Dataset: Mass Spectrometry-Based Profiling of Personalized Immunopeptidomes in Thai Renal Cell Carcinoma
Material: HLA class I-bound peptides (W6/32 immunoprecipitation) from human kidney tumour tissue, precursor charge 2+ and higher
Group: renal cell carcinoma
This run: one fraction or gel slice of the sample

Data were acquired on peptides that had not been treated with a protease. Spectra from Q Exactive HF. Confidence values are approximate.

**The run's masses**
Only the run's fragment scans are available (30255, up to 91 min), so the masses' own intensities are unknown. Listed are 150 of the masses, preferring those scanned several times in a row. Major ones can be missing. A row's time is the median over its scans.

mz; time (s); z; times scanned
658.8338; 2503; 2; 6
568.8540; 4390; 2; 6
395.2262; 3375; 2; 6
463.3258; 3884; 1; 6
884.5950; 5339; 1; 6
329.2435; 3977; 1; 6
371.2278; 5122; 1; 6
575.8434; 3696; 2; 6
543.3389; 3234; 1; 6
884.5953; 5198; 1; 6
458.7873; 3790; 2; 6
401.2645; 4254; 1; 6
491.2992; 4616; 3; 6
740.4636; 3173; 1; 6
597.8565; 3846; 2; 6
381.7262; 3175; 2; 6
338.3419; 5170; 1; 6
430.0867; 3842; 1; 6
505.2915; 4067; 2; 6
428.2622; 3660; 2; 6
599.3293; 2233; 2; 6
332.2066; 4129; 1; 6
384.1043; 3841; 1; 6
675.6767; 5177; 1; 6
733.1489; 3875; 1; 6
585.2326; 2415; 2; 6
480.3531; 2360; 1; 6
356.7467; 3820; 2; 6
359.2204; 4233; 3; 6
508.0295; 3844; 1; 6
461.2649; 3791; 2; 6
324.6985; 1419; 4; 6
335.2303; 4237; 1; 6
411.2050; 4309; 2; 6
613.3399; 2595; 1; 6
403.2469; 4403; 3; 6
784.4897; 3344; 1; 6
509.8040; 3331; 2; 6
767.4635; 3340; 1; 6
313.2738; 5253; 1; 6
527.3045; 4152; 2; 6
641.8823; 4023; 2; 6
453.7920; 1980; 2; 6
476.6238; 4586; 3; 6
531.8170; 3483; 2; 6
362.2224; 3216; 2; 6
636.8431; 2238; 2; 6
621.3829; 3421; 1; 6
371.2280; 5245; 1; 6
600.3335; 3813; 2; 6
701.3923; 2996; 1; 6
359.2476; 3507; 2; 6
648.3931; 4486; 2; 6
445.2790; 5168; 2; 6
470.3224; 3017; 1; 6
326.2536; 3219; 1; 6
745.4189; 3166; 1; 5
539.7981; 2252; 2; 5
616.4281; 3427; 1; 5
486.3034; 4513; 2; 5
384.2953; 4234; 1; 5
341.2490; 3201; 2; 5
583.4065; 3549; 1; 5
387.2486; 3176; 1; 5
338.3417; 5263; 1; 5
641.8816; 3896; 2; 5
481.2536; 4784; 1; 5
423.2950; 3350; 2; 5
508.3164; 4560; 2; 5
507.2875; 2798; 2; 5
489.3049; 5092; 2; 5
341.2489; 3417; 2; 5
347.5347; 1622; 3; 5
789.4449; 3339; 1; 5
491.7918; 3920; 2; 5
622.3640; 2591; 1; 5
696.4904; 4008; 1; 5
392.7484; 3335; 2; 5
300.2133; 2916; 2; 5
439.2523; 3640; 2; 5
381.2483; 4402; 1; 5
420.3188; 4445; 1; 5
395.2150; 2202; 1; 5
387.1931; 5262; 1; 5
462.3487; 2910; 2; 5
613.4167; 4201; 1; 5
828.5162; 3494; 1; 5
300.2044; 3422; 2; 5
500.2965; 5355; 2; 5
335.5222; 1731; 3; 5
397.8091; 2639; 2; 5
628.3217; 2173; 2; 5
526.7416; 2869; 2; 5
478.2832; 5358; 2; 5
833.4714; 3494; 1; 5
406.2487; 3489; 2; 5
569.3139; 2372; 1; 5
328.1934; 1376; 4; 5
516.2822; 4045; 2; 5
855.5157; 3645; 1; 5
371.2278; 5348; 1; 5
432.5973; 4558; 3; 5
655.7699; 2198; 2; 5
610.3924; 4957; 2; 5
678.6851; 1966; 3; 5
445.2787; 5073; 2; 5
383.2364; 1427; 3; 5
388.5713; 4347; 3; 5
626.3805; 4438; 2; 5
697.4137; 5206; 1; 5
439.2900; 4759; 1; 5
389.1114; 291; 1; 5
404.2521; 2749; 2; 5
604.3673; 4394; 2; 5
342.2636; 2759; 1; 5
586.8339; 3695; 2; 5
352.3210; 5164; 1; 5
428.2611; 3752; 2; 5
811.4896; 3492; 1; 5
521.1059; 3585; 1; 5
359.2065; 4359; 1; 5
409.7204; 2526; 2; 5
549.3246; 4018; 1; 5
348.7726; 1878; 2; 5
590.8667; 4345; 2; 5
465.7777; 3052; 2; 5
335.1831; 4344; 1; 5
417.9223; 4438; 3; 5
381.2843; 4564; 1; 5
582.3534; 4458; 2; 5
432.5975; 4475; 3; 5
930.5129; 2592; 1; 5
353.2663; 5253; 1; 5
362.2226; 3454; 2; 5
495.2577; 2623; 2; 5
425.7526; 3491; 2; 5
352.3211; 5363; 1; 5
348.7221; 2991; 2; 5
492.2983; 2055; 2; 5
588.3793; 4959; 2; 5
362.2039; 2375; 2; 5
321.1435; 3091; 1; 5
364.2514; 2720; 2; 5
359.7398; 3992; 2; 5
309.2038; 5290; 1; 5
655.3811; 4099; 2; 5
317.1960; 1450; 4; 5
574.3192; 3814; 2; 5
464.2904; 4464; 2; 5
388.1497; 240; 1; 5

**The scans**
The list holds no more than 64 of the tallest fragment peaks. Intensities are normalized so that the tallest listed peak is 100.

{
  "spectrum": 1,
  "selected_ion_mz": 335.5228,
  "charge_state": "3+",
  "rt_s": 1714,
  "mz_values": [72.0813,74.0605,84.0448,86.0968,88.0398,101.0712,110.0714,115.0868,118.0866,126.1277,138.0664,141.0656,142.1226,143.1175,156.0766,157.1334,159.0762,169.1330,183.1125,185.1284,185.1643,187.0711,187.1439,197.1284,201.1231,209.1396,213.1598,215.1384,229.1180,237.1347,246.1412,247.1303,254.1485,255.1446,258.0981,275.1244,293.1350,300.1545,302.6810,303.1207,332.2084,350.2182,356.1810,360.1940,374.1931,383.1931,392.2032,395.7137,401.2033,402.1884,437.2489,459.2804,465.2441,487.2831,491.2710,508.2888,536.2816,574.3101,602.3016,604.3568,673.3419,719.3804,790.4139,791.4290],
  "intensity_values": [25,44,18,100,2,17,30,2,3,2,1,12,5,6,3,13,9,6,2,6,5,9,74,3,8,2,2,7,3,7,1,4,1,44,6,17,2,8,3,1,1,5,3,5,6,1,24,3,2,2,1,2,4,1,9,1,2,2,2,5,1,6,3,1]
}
Assignments: 118.0866 y1 +V; 255.1446 y2 +H; 392.2032 y3 +H; 491.2710 y4 +V; 246.1412 y4^2; 604.3568 y5 +L; 302.6810 y5^2; 719.3804 y6 +D; 360.1940 y6^2; 790.4139 y7 +A; 395.7137 y7^2; 215.1384 b2 +TL; 401.2033 b4 +AD; 237.1347 y2-H2O; 374.1931 y3-H2O; 197.1284 b2-H2O; 383.1931 b4-H2O; 74.0605 a1; 187.1439 a2; 157.1334 int LA-CO; 159.0762 int AD-CO; 185.1284 int LA; 185.1643 int LV-CO; 187.0711 int AD; 201.1231 int DL-CO; 213.1598 int LV; 229.1180 int DL; 247.1303 int HH-CO; 275.1244 int HH; 300.1545 int LAD; 350.2182 int LVH; 465.2441 int DLVH; 72.0813 imm. V; 86.0968 imm. L/I; 88.0398 imm. D; 110.0714 imm. H
Peptide candidates:
- TLADLVHHV (99%)

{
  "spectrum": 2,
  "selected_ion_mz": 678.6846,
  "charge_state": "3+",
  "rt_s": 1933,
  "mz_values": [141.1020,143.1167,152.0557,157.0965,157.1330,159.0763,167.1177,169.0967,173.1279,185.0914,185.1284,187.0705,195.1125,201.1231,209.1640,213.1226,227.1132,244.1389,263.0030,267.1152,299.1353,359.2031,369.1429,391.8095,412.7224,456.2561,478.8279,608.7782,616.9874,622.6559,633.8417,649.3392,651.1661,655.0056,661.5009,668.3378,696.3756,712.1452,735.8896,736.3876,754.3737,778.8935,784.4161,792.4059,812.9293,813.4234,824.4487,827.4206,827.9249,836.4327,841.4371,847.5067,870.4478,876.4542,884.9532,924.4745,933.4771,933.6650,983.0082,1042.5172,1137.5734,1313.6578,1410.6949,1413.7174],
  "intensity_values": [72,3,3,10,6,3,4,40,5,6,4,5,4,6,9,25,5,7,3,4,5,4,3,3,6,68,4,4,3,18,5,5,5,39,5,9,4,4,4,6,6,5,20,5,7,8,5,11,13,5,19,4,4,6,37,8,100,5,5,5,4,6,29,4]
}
Assignments: 213.1226 y2 +PP; 456.2561 y4 +SR; 668.3378 y6 +PD; 412.7224 y7^2 +R; 633.8417 y11^2; 735.8896 y13^2 +GF; 784.4161 y14^2 +P; 812.9293 y15^2 +G; 841.4371 y16^2 +G; 884.9532 y17^2 +S; 933.4771 y18^2 +P; 622.6559 y18^3; 655.0056 y19^3 +P; 169.0967 b2 +AP; 195.1125 y2-H2O; 924.4745 y18-H2O^2; 141.1020 a2; 157.0965 int PS-CO; 173.1279 int LS-CO; 185.0914 int PS; 201.1231 int LS; 244.1389 int SR; 299.1353 int PSGG; 736.3876 y13^2 M+1
Peptide candidates:
- APPSGGPGFLSIERPDSRPP (99%)

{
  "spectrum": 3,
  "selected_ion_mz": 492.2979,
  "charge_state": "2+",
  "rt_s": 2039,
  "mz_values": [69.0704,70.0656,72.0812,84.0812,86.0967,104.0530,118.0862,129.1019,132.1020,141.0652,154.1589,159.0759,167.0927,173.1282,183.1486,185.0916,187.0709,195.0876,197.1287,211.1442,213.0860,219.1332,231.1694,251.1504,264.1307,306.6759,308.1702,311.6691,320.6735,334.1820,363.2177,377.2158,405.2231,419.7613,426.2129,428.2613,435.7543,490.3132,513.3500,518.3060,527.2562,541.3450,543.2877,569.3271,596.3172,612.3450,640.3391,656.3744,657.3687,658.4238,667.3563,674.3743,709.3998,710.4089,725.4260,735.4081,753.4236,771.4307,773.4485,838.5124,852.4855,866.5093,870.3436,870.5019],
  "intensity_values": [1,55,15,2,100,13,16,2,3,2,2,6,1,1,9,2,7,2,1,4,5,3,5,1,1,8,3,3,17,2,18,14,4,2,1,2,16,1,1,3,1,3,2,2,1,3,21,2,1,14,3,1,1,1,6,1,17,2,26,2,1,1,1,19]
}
Assignments: 118.0862 y1 +V; 231.1694 y2 +I; 658.4238 y6; 773.4485 y7 +D; 870.5019 y8 +P; 435.7543 y8^2; 211.1442 b2 +LP; 640.3391 b6; 320.6735 b6^2; 753.4236 b7 +L; 377.2158 b7^2; 866.5093 b8 +I; 852.4855 y8-H2O; 311.6691 b6-H2O^2; 735.4081 b7-H2O; 183.1486 a2; 612.3450 a6; 725.4260 a7; 838.5124 a8; 185.0916 int PD-CO; 213.0860 int PD; 428.2613 int GRTL; 527.2562 int PDGRT; 70.0656 imm. P; 72.0812 imm. V; 86.0967 imm. L/I
Peptide candidates:
- LPDGRTLIV (99%)

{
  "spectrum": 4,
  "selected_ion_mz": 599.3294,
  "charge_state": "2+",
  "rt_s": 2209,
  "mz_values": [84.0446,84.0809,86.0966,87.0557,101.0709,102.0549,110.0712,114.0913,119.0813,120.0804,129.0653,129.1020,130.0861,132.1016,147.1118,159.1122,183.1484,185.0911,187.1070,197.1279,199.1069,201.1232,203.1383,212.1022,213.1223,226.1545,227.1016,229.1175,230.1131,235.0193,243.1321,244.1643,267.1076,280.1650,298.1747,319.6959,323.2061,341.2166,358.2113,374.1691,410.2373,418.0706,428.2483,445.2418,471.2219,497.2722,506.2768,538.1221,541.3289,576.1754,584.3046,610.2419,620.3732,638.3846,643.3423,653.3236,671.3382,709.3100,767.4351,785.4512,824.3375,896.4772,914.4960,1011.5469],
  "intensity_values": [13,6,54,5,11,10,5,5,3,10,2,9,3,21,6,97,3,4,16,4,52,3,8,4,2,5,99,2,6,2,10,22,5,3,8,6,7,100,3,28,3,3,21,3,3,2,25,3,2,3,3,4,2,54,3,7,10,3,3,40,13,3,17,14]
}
Assignments: 147.1118 y1 +K; 244.1643 y2 +P; 341.2166 y3 +P; 428.2483 y4 +S; 541.3289 y5 +L; 638.3846 y6 +P; 319.6959 y6^2; 785.4512 y7 +F; 914.4960 y8 +E; 1011.5469 y9 +P; 506.2768 y9^2; 187.1070 b2 +SV; 129.1020 y1-H2O; 130.0861 y1-NH3; 226.1545 y2-H2O; 323.2061 y3-H2O; 410.2373 y4-H2O; 620.3732 y6-H2O; 767.4351 y7-H2O; 896.4772 y8-H2O; 497.2722 y9-H2O^2; 159.1122 a2; 185.0911 int SP; 197.1279 int VP; 199.1069 int PE-CO; 201.1232 int LS; 227.1016 int PE; 280.1650 int PLS-H2O; 298.1747 int PLS; 358.2113 int FPL; 374.1691 int PEF; 445.2418 int FPLS; 471.2219 int PEFP; 584.3046 int PEFPL; 671.3382 int PEFPLS; 84.0446 imm. E-H2O; 84.0809 imm. K-NH3; 86.0966 imm. L/I; 102.0549 imm. E; 120.0804 imm. F
Peptide candidates:
- SVPEFPLSPPK (99%)

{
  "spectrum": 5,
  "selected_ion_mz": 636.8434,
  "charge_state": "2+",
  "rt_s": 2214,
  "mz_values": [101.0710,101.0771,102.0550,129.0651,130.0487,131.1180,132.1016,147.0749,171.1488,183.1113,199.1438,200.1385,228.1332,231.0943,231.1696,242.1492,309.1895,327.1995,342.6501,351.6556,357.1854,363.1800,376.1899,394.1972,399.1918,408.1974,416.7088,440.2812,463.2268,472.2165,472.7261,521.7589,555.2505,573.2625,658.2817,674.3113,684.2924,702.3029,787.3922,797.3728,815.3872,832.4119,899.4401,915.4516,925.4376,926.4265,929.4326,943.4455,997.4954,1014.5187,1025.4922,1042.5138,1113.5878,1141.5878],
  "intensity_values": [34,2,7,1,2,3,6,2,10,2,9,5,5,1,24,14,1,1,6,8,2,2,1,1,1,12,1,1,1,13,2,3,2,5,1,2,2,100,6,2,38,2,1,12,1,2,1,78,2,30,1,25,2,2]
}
Assignments: 132.1016 y1 +L; 231.1696 y2 +V; 357.1854 b3 +REA; 472.2165 b4 +D; 573.2625 b5 +T; 702.3029 b6 +E; 351.6556 b6^2; 815.3872 b7 +I; 408.1974 b7^2; 943.4455 b8 +Q; 1042.5138 b9 +V; 521.7589 b9^2; 1141.5878 b10 +V; 555.2505 b5-H2O; 684.2924 b6-H2O; 342.6501 b6-H2O^2; 797.3728 b7-H2O; 399.1918 b7-H2O^2; 925.4376 b8-H2O; 926.4265 b8-NH3; 1025.4922 b9-NH3; 674.3113 a6; 787.3922 a7; 915.4516 a8; 1014.5187 a9; 1113.5878 a10; 171.1488 int VV-CO; 199.1438 int VV; 200.1385 int QV-CO; 228.1332 int QV; 242.1492 int IQ; 327.1995 int QVV; 101.0710 imm. Q; 102.0550 imm. E
Peptide candidates:
- READTEIQVVL (99%)

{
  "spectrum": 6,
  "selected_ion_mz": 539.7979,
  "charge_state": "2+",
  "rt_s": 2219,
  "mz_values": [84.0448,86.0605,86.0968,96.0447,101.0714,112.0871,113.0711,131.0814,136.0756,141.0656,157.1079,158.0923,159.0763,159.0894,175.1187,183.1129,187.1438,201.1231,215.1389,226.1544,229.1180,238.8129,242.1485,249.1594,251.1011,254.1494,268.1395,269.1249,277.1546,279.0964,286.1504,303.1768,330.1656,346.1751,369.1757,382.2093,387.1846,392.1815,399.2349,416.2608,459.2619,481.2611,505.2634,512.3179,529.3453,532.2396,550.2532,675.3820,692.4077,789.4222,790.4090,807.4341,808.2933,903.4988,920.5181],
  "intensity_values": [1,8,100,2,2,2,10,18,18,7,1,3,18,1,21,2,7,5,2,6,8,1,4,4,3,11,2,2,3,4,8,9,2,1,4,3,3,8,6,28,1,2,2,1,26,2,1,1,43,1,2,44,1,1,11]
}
Assignments: 175.1187 y1 +R; 303.1768 y2 +Q; 416.2608 y3 +L; 529.3453 y4 +I; 692.4077 y5 +Y; 807.4341 y6 +D; 920.5181 y7 +L; 159.0763 b2 +GT; 387.1846 b4 +LD; 550.2532 b5 +Y; 157.1079 y1-H2O; 158.0923 y1-NH3; 286.1504 y2-NH3; 399.2349 y3-NH3; 512.3179 y4-NH3; 675.3820 y5-NH3; 789.4222 y6-H2O; 790.4090 y6-NH3; 903.4988 y7-NH3; 141.0656 b2-H2O; 254.1494 b3-H2O; 369.1757 b4-H2O; 532.2396 b5-H2O; 131.0814 a2; 187.1438 int TL-CO; 201.1231 int LD-CO; 215.1389 int TL; 229.1180 int LD; 242.1485 int LQ; 249.1594 int YI-CO; 251.1011 int DY-CO; 277.1546 int YI; 279.0964 int DY; 330.1656 int TLD; 392.1815 int LDY; 505.2634 int LDYI; 84.0448 imm. Q-NH3; 86.0968 imm. L/I; 101.0714 imm. Q; 112.0871 imm. R-NH3; 136.0756 imm. Y
Peptide candidates:
- GTLDYILQR (99%)

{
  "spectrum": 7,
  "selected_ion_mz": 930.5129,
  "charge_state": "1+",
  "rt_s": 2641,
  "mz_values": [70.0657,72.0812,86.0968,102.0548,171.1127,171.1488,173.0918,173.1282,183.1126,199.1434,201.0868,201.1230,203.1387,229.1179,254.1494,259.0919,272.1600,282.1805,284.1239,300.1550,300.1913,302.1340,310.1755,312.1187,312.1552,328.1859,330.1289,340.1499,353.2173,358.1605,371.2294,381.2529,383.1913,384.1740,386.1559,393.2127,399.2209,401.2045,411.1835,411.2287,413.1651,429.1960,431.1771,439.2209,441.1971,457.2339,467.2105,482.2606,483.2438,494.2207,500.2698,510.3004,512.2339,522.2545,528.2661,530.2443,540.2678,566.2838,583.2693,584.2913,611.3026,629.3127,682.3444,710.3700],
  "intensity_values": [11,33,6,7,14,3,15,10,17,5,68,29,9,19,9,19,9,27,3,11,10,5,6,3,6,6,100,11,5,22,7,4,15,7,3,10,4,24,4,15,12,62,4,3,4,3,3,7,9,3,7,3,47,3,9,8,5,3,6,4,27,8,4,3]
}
Assignments: 203.1387 y2 +AL; 201.0868 b2 +AE; 330.1289 b3 +E; 429.1960 b4 +V; 528.2661 b5 +V; 629.3127 b6 +T; 411.1835 b4-H2O; 611.3026 b6-H2O; 710.3700 b7-H2O; 173.0918 a2; 302.1340 a3; 401.2045 a4; 500.2698 a5; 171.1127 int VA; 171.1488 int VV-CO; 173.1282 int VT-CO; 183.1126 int VT-H2O; 199.1434 int VV; 201.1230 int VT; 229.1179 int EV; 254.1494 int TVA-H2O; 259.0919 int EE; 272.1600 int TVA; 282.1805 int VVT-H2O; 300.1913 int VVT; 310.1755 int EVV-H2O; 328.1859 int EVV; 340.1499 int EEV-H2O; 358.1605 int EEV; 371.2294 int VTVA; 72.0812 imm. V; 86.0968 imm. L/I; 102.0548 imm. E
Peptide candidates:
- AEEVVTVAL (99%)

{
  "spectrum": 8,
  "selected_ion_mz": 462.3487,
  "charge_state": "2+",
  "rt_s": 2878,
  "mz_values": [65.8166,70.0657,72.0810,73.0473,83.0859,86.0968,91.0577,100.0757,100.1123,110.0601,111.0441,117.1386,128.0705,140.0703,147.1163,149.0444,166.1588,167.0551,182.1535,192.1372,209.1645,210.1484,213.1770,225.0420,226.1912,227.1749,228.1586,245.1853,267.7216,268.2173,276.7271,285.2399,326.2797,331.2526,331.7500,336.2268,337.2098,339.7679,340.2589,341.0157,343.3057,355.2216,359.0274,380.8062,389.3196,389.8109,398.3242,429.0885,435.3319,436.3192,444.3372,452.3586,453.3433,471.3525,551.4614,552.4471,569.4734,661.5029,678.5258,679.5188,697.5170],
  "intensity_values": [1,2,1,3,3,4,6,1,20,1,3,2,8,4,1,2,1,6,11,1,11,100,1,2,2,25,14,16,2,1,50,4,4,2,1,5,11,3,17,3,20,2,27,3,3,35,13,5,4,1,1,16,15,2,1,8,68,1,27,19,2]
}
Assignments: 245.1853 y2 +LL; 471.3525 y4 +LL; 697.5170 y6 +LL; 227.1749 b2 +LL; 340.2589 b3 +L; 453.3433 b4 +L; 209.1645 b2-H2O; 435.3319 b4-H2O; 661.5029 b6-H2O; 86.0968 imm. L/I
Peptide candidates:
- LLLLLLLL (25%)
- IILLLLLI (10%)
- ILLLLLII (10%)
- anything else (55%)

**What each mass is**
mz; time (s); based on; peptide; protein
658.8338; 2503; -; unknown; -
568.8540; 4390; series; likely a PEG-type polymer or detergent, in a series 44.026 Da apart in neutral mass; -
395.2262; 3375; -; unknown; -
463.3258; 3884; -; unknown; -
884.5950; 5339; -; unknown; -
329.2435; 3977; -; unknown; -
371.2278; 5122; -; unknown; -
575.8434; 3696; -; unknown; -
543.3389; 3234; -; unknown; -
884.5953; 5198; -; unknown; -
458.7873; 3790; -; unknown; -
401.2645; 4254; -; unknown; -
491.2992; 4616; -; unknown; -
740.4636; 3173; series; likely a PEG-type polymer or detergent, in a series 44.026 Da apart in neutral mass; -
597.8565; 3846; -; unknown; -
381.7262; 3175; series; likely a PEG-type polymer or detergent, in a series 44.026 Da apart in neutral mass; -
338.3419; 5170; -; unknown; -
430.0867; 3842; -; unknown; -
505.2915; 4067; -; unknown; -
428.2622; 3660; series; likely a PEG-type polymer or detergent, in a series 44.026 Da apart in neutral mass; -
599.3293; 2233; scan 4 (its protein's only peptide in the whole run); SVPEFPLSPPK; STMN1 (rests on one peptide)
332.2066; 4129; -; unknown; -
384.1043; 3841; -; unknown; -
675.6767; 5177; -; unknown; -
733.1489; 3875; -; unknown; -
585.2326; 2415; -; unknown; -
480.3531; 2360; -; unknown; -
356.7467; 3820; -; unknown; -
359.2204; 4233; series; likely a PEG-type polymer or detergent, in a series 44.026 Da apart in neutral mass; -
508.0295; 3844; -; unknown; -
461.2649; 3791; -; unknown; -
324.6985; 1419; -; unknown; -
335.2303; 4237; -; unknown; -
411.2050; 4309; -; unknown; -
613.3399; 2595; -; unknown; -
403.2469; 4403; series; likely a PEG-type polymer or detergent, in a series 44.026 Da apart in neutral mass; -
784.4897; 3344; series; likely a PEG-type polymer or detergent, in a series 44.026 Da apart in neutral mass; -
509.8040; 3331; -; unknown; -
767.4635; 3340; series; likely a PEG-type polymer or detergent, in a series 44.026 Da apart in neutral mass; -
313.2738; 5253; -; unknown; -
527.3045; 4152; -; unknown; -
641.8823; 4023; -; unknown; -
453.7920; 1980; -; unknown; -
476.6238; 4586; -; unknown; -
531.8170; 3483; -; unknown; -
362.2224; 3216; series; likely a PEG-type polymer or detergent, in a series 44.026 Da apart in neutral mass; -
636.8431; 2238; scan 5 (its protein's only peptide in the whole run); READTEIQVVL; AMN (rests on one peptide)
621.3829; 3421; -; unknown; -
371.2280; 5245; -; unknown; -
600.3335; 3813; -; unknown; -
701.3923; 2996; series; likely a PEG-type polymer or detergent, in a series 44.026 Da apart in neutral mass; -
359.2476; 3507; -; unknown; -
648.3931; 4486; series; likely a PEG-type polymer or detergent, in a series 44.026 Da apart in neutral mass; -
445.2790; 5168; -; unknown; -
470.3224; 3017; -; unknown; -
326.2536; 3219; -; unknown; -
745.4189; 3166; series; likely a PEG-type polymer or detergent, in a series 44.026 Da apart in neutral mass; -
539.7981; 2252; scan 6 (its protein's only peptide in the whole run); GTLDYILQR; FTO (rests on one peptide)
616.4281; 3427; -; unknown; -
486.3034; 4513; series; likely a PEG-type polymer or detergent, in a series 44.026 Da apart in neutral mass; -
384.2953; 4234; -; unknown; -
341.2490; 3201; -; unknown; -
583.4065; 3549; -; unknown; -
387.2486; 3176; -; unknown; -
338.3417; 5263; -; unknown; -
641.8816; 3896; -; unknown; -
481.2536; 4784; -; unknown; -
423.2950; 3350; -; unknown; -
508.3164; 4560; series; likely a PEG-type polymer or detergent, in a series 44.026 Da apart in neutral mass; -
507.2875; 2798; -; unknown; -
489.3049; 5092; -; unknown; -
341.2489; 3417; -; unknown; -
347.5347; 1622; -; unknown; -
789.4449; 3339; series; likely a PEG-type polymer or detergent, in a series 44.026 Da apart in neutral mass; -
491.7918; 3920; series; likely a PEG-type polymer or detergent, in a series 44.026 Da apart in neutral mass; -
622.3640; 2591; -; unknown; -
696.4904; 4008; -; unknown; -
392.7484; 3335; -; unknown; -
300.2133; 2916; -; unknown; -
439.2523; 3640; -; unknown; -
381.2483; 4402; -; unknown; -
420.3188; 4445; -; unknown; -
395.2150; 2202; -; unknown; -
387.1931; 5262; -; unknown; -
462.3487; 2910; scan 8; LLLLLLLL (only a guess); SYNE2 (or a close relative), if the peptide is right
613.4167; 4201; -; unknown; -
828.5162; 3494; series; likely a PEG-type polymer or detergent, in a series 44.026 Da apart in neutral mass; -
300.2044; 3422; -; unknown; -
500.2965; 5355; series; likely a PEG-type polymer or detergent, in a series 44.026 Da apart in neutral mass; -
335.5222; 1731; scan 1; TLADLVHHV; TRRAP
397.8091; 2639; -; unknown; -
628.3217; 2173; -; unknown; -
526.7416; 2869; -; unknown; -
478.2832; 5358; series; likely a PEG-type polymer or detergent, in a series 44.026 Da apart in neutral mass; -
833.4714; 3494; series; likely a PEG-type polymer or detergent, in a series 44.026 Da apart in neutral mass; -
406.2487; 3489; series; likely a PEG-type polymer or detergent, in a series 44.026 Da apart in neutral mass; -
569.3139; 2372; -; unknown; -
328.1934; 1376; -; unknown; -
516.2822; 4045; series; likely a PEG-type polymer or detergent, in a series 44.026 Da apart in neutral mass; -
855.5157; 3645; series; likely a PEG-type polymer or detergent, in a series 44.026 Da apart in neutral mass; -
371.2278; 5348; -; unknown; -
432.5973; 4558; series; likely a PEG-type polymer or detergent, in a series 44.026 Da apart in neutral mass; -
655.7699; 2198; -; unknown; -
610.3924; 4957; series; likely a PEG-type polymer or detergent, in a series 44.026 Da apart in neutral mass; -
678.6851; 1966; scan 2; APPSGGPGFLSIERPDSRPP; C4A (or a close relative)
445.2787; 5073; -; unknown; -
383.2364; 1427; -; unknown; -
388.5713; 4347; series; likely a PEG-type polymer or detergent, in a series 44.026 Da apart in neutral mass; -
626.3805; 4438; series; likely a PEG-type polymer or detergent, in a series 44.026 Da apart in neutral mass; -
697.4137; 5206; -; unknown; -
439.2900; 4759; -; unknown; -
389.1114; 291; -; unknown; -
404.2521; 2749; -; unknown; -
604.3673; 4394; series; likely a PEG-type polymer or detergent, in a series 44.026 Da apart in neutral mass; -
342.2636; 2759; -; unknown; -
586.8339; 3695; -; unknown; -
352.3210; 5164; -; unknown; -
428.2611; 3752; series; likely a PEG-type polymer or detergent, in a series 44.026 Da apart in neutral mass; -
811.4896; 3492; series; likely a PEG-type polymer or detergent, in a series 44.026 Da apart in neutral mass; -
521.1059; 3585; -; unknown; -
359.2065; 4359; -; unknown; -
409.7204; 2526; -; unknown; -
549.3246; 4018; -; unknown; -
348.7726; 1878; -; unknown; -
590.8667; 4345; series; likely a PEG-type polymer or detergent, in a series 44.026 Da apart in neutral mass; -
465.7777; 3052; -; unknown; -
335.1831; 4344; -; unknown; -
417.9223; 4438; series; likely a PEG-type polymer or detergent, in a series 44.026 Da apart in neutral mass; -
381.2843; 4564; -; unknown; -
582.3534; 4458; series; likely a PEG-type polymer or detergent, in a series 44.026 Da apart in neutral mass; -
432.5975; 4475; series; likely a PEG-type polymer or detergent, in a series 44.026 Da apart in neutral mass; -
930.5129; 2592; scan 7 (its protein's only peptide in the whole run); AEEVVTVAL; UBXN8 (rests on one peptide)
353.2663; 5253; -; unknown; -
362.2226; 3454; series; likely a PEG-type polymer or detergent, in a series 44.026 Da apart in neutral mass; -
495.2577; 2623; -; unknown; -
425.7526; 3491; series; likely a PEG-type polymer or detergent, in a series 44.026 Da apart in neutral mass; -
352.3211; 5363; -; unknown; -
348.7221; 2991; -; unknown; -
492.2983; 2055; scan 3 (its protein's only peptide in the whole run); LPDGRTLIV; TLE4 (or a close relative) (rests on one peptide)
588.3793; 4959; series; likely a PEG-type polymer or detergent, in a series 44.026 Da apart in neutral mass; -
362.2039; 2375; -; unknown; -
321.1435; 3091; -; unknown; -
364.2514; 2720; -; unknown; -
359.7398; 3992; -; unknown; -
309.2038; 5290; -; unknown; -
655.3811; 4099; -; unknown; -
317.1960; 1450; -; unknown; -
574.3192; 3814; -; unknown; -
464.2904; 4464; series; likely a PEG-type polymer or detergent, in a series 44.026 Da apart in neutral mass; -
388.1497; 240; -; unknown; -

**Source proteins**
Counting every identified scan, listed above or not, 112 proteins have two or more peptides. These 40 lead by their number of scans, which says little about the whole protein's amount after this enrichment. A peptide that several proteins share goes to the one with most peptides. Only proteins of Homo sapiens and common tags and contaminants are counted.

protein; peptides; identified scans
Albumin (ALB, P02768); 26; 42
Vimentin (VIM, P08670); 14; 19
Clusterin (CLU, P10909); 6; 16
Apolipoprotein A-IV (APOA4, P06727); 7; 14
Complement C4-A (C4A, P0C0L4) (or a close relative); 6; 14
Immunoglobulin kappa constant (IGKC, P01834) (or a close relative); 4; 14
Signal recognition particle subunit SRP54 (SRP54, P61011); 2; 14
Nesprin-2 (SYNE2, Q8WXH0); 3; 13
Neuroblast differentiation-associated protein AHNAK (AHNAK, Q09666); 9; 12
Apolipoprotein A-II (APOA2, P02652); 6; 10
T-complex protein 1 subunit beta (CCT2, P78371); 3; 10
Transformation/transcription domain-associated protein (TRRAP, Q9Y4A5); 3; 10
Immunoglobulin gamma-1 heavy chain (P0DOX5) (or a close relative); 8; 9
AP-2 complex subunit mu (AP2M1, Q96CW1); 3; 9
PRELI domain-containing protein 1, mitochondrial (PRELID1, Q9Y255); 2; 7
Rho-associated protein kinase 2 (ROCK2, O75116); 4; 6
Alpha-2-macroglobulin (A2M, P01023); 4; 6
SPARC-like protein 1 (SPARCL1, Q14515); 4; 6
Eukaryotic translation initiation factor 3 subunit C-like protein (EIF3CL, B5ME19) (or a close relative); 3; 6
Chromodomain-helicase-DNA-binding protein 2 (CHD2, O14647); 3; 6
Exostosin-2 (EXT2, Q93063); 2; 6
Glyceraldehyde-3-phosphate dehydrogenase (GAPDH, P04406); 5; 5
HLA class II histocompatibility antigen, DR alpha chain (HLA-DRA, P01903); 5; 5
HLA class I histocompatibility antigen, A alpha chain (HLA-A, P04439); 4; 5
Complement C1q subcomponent subunit B (C1QB, P02746); 3; 5
Vacuolar protein sorting-associated protein 35 (VPS35, Q96QK1); 3; 5
Leucine-rich repeat serine/threonine-protein kinase 2 (LRRK2, Q5S007); 3; 5
Dolichyl-diphosphooligosaccharide--protein glycosyltransferase subunit 2 (RPN2, P04844); 3; 5
Cohesin subunit SA-2 (STAG2, Q8N3U4); 3; 5
Hemoglobin subunit delta (HBD, P02042) (or a close relative); 2; 5
E3 ubiquitin-protein ligase HECTD1 (HECTD1, Q9ULT8); 2; 5
Serine hydroxymethyltransferase, mitochondrial (SHMT2, P34897); 2; 5
RUN and FYVE domain-containing protein 1 (RUFY1, Q96T51); 2; 5
Keratin, type I cytoskeletal 18 (KRT18, P05783); 3; 4
26S proteasome non-ATPase regulatory subunit 2 (PSMD2, Q13200); 3; 4
Apolipoprotein A-I (APOA1, P02647); 3; 4
Keratin, type II cytoskeletal 8 (KRT8, P05787); 3; 4
Ribonucleoside-diphosphate reductase subunit M2 B (RRM2B, Q7LG56); 2; 4
Transportin-1 (TNPO1, Q92973); 2; 4
Coatomer subunit gamma-1 (COPG1, Q9Y678); 2; 4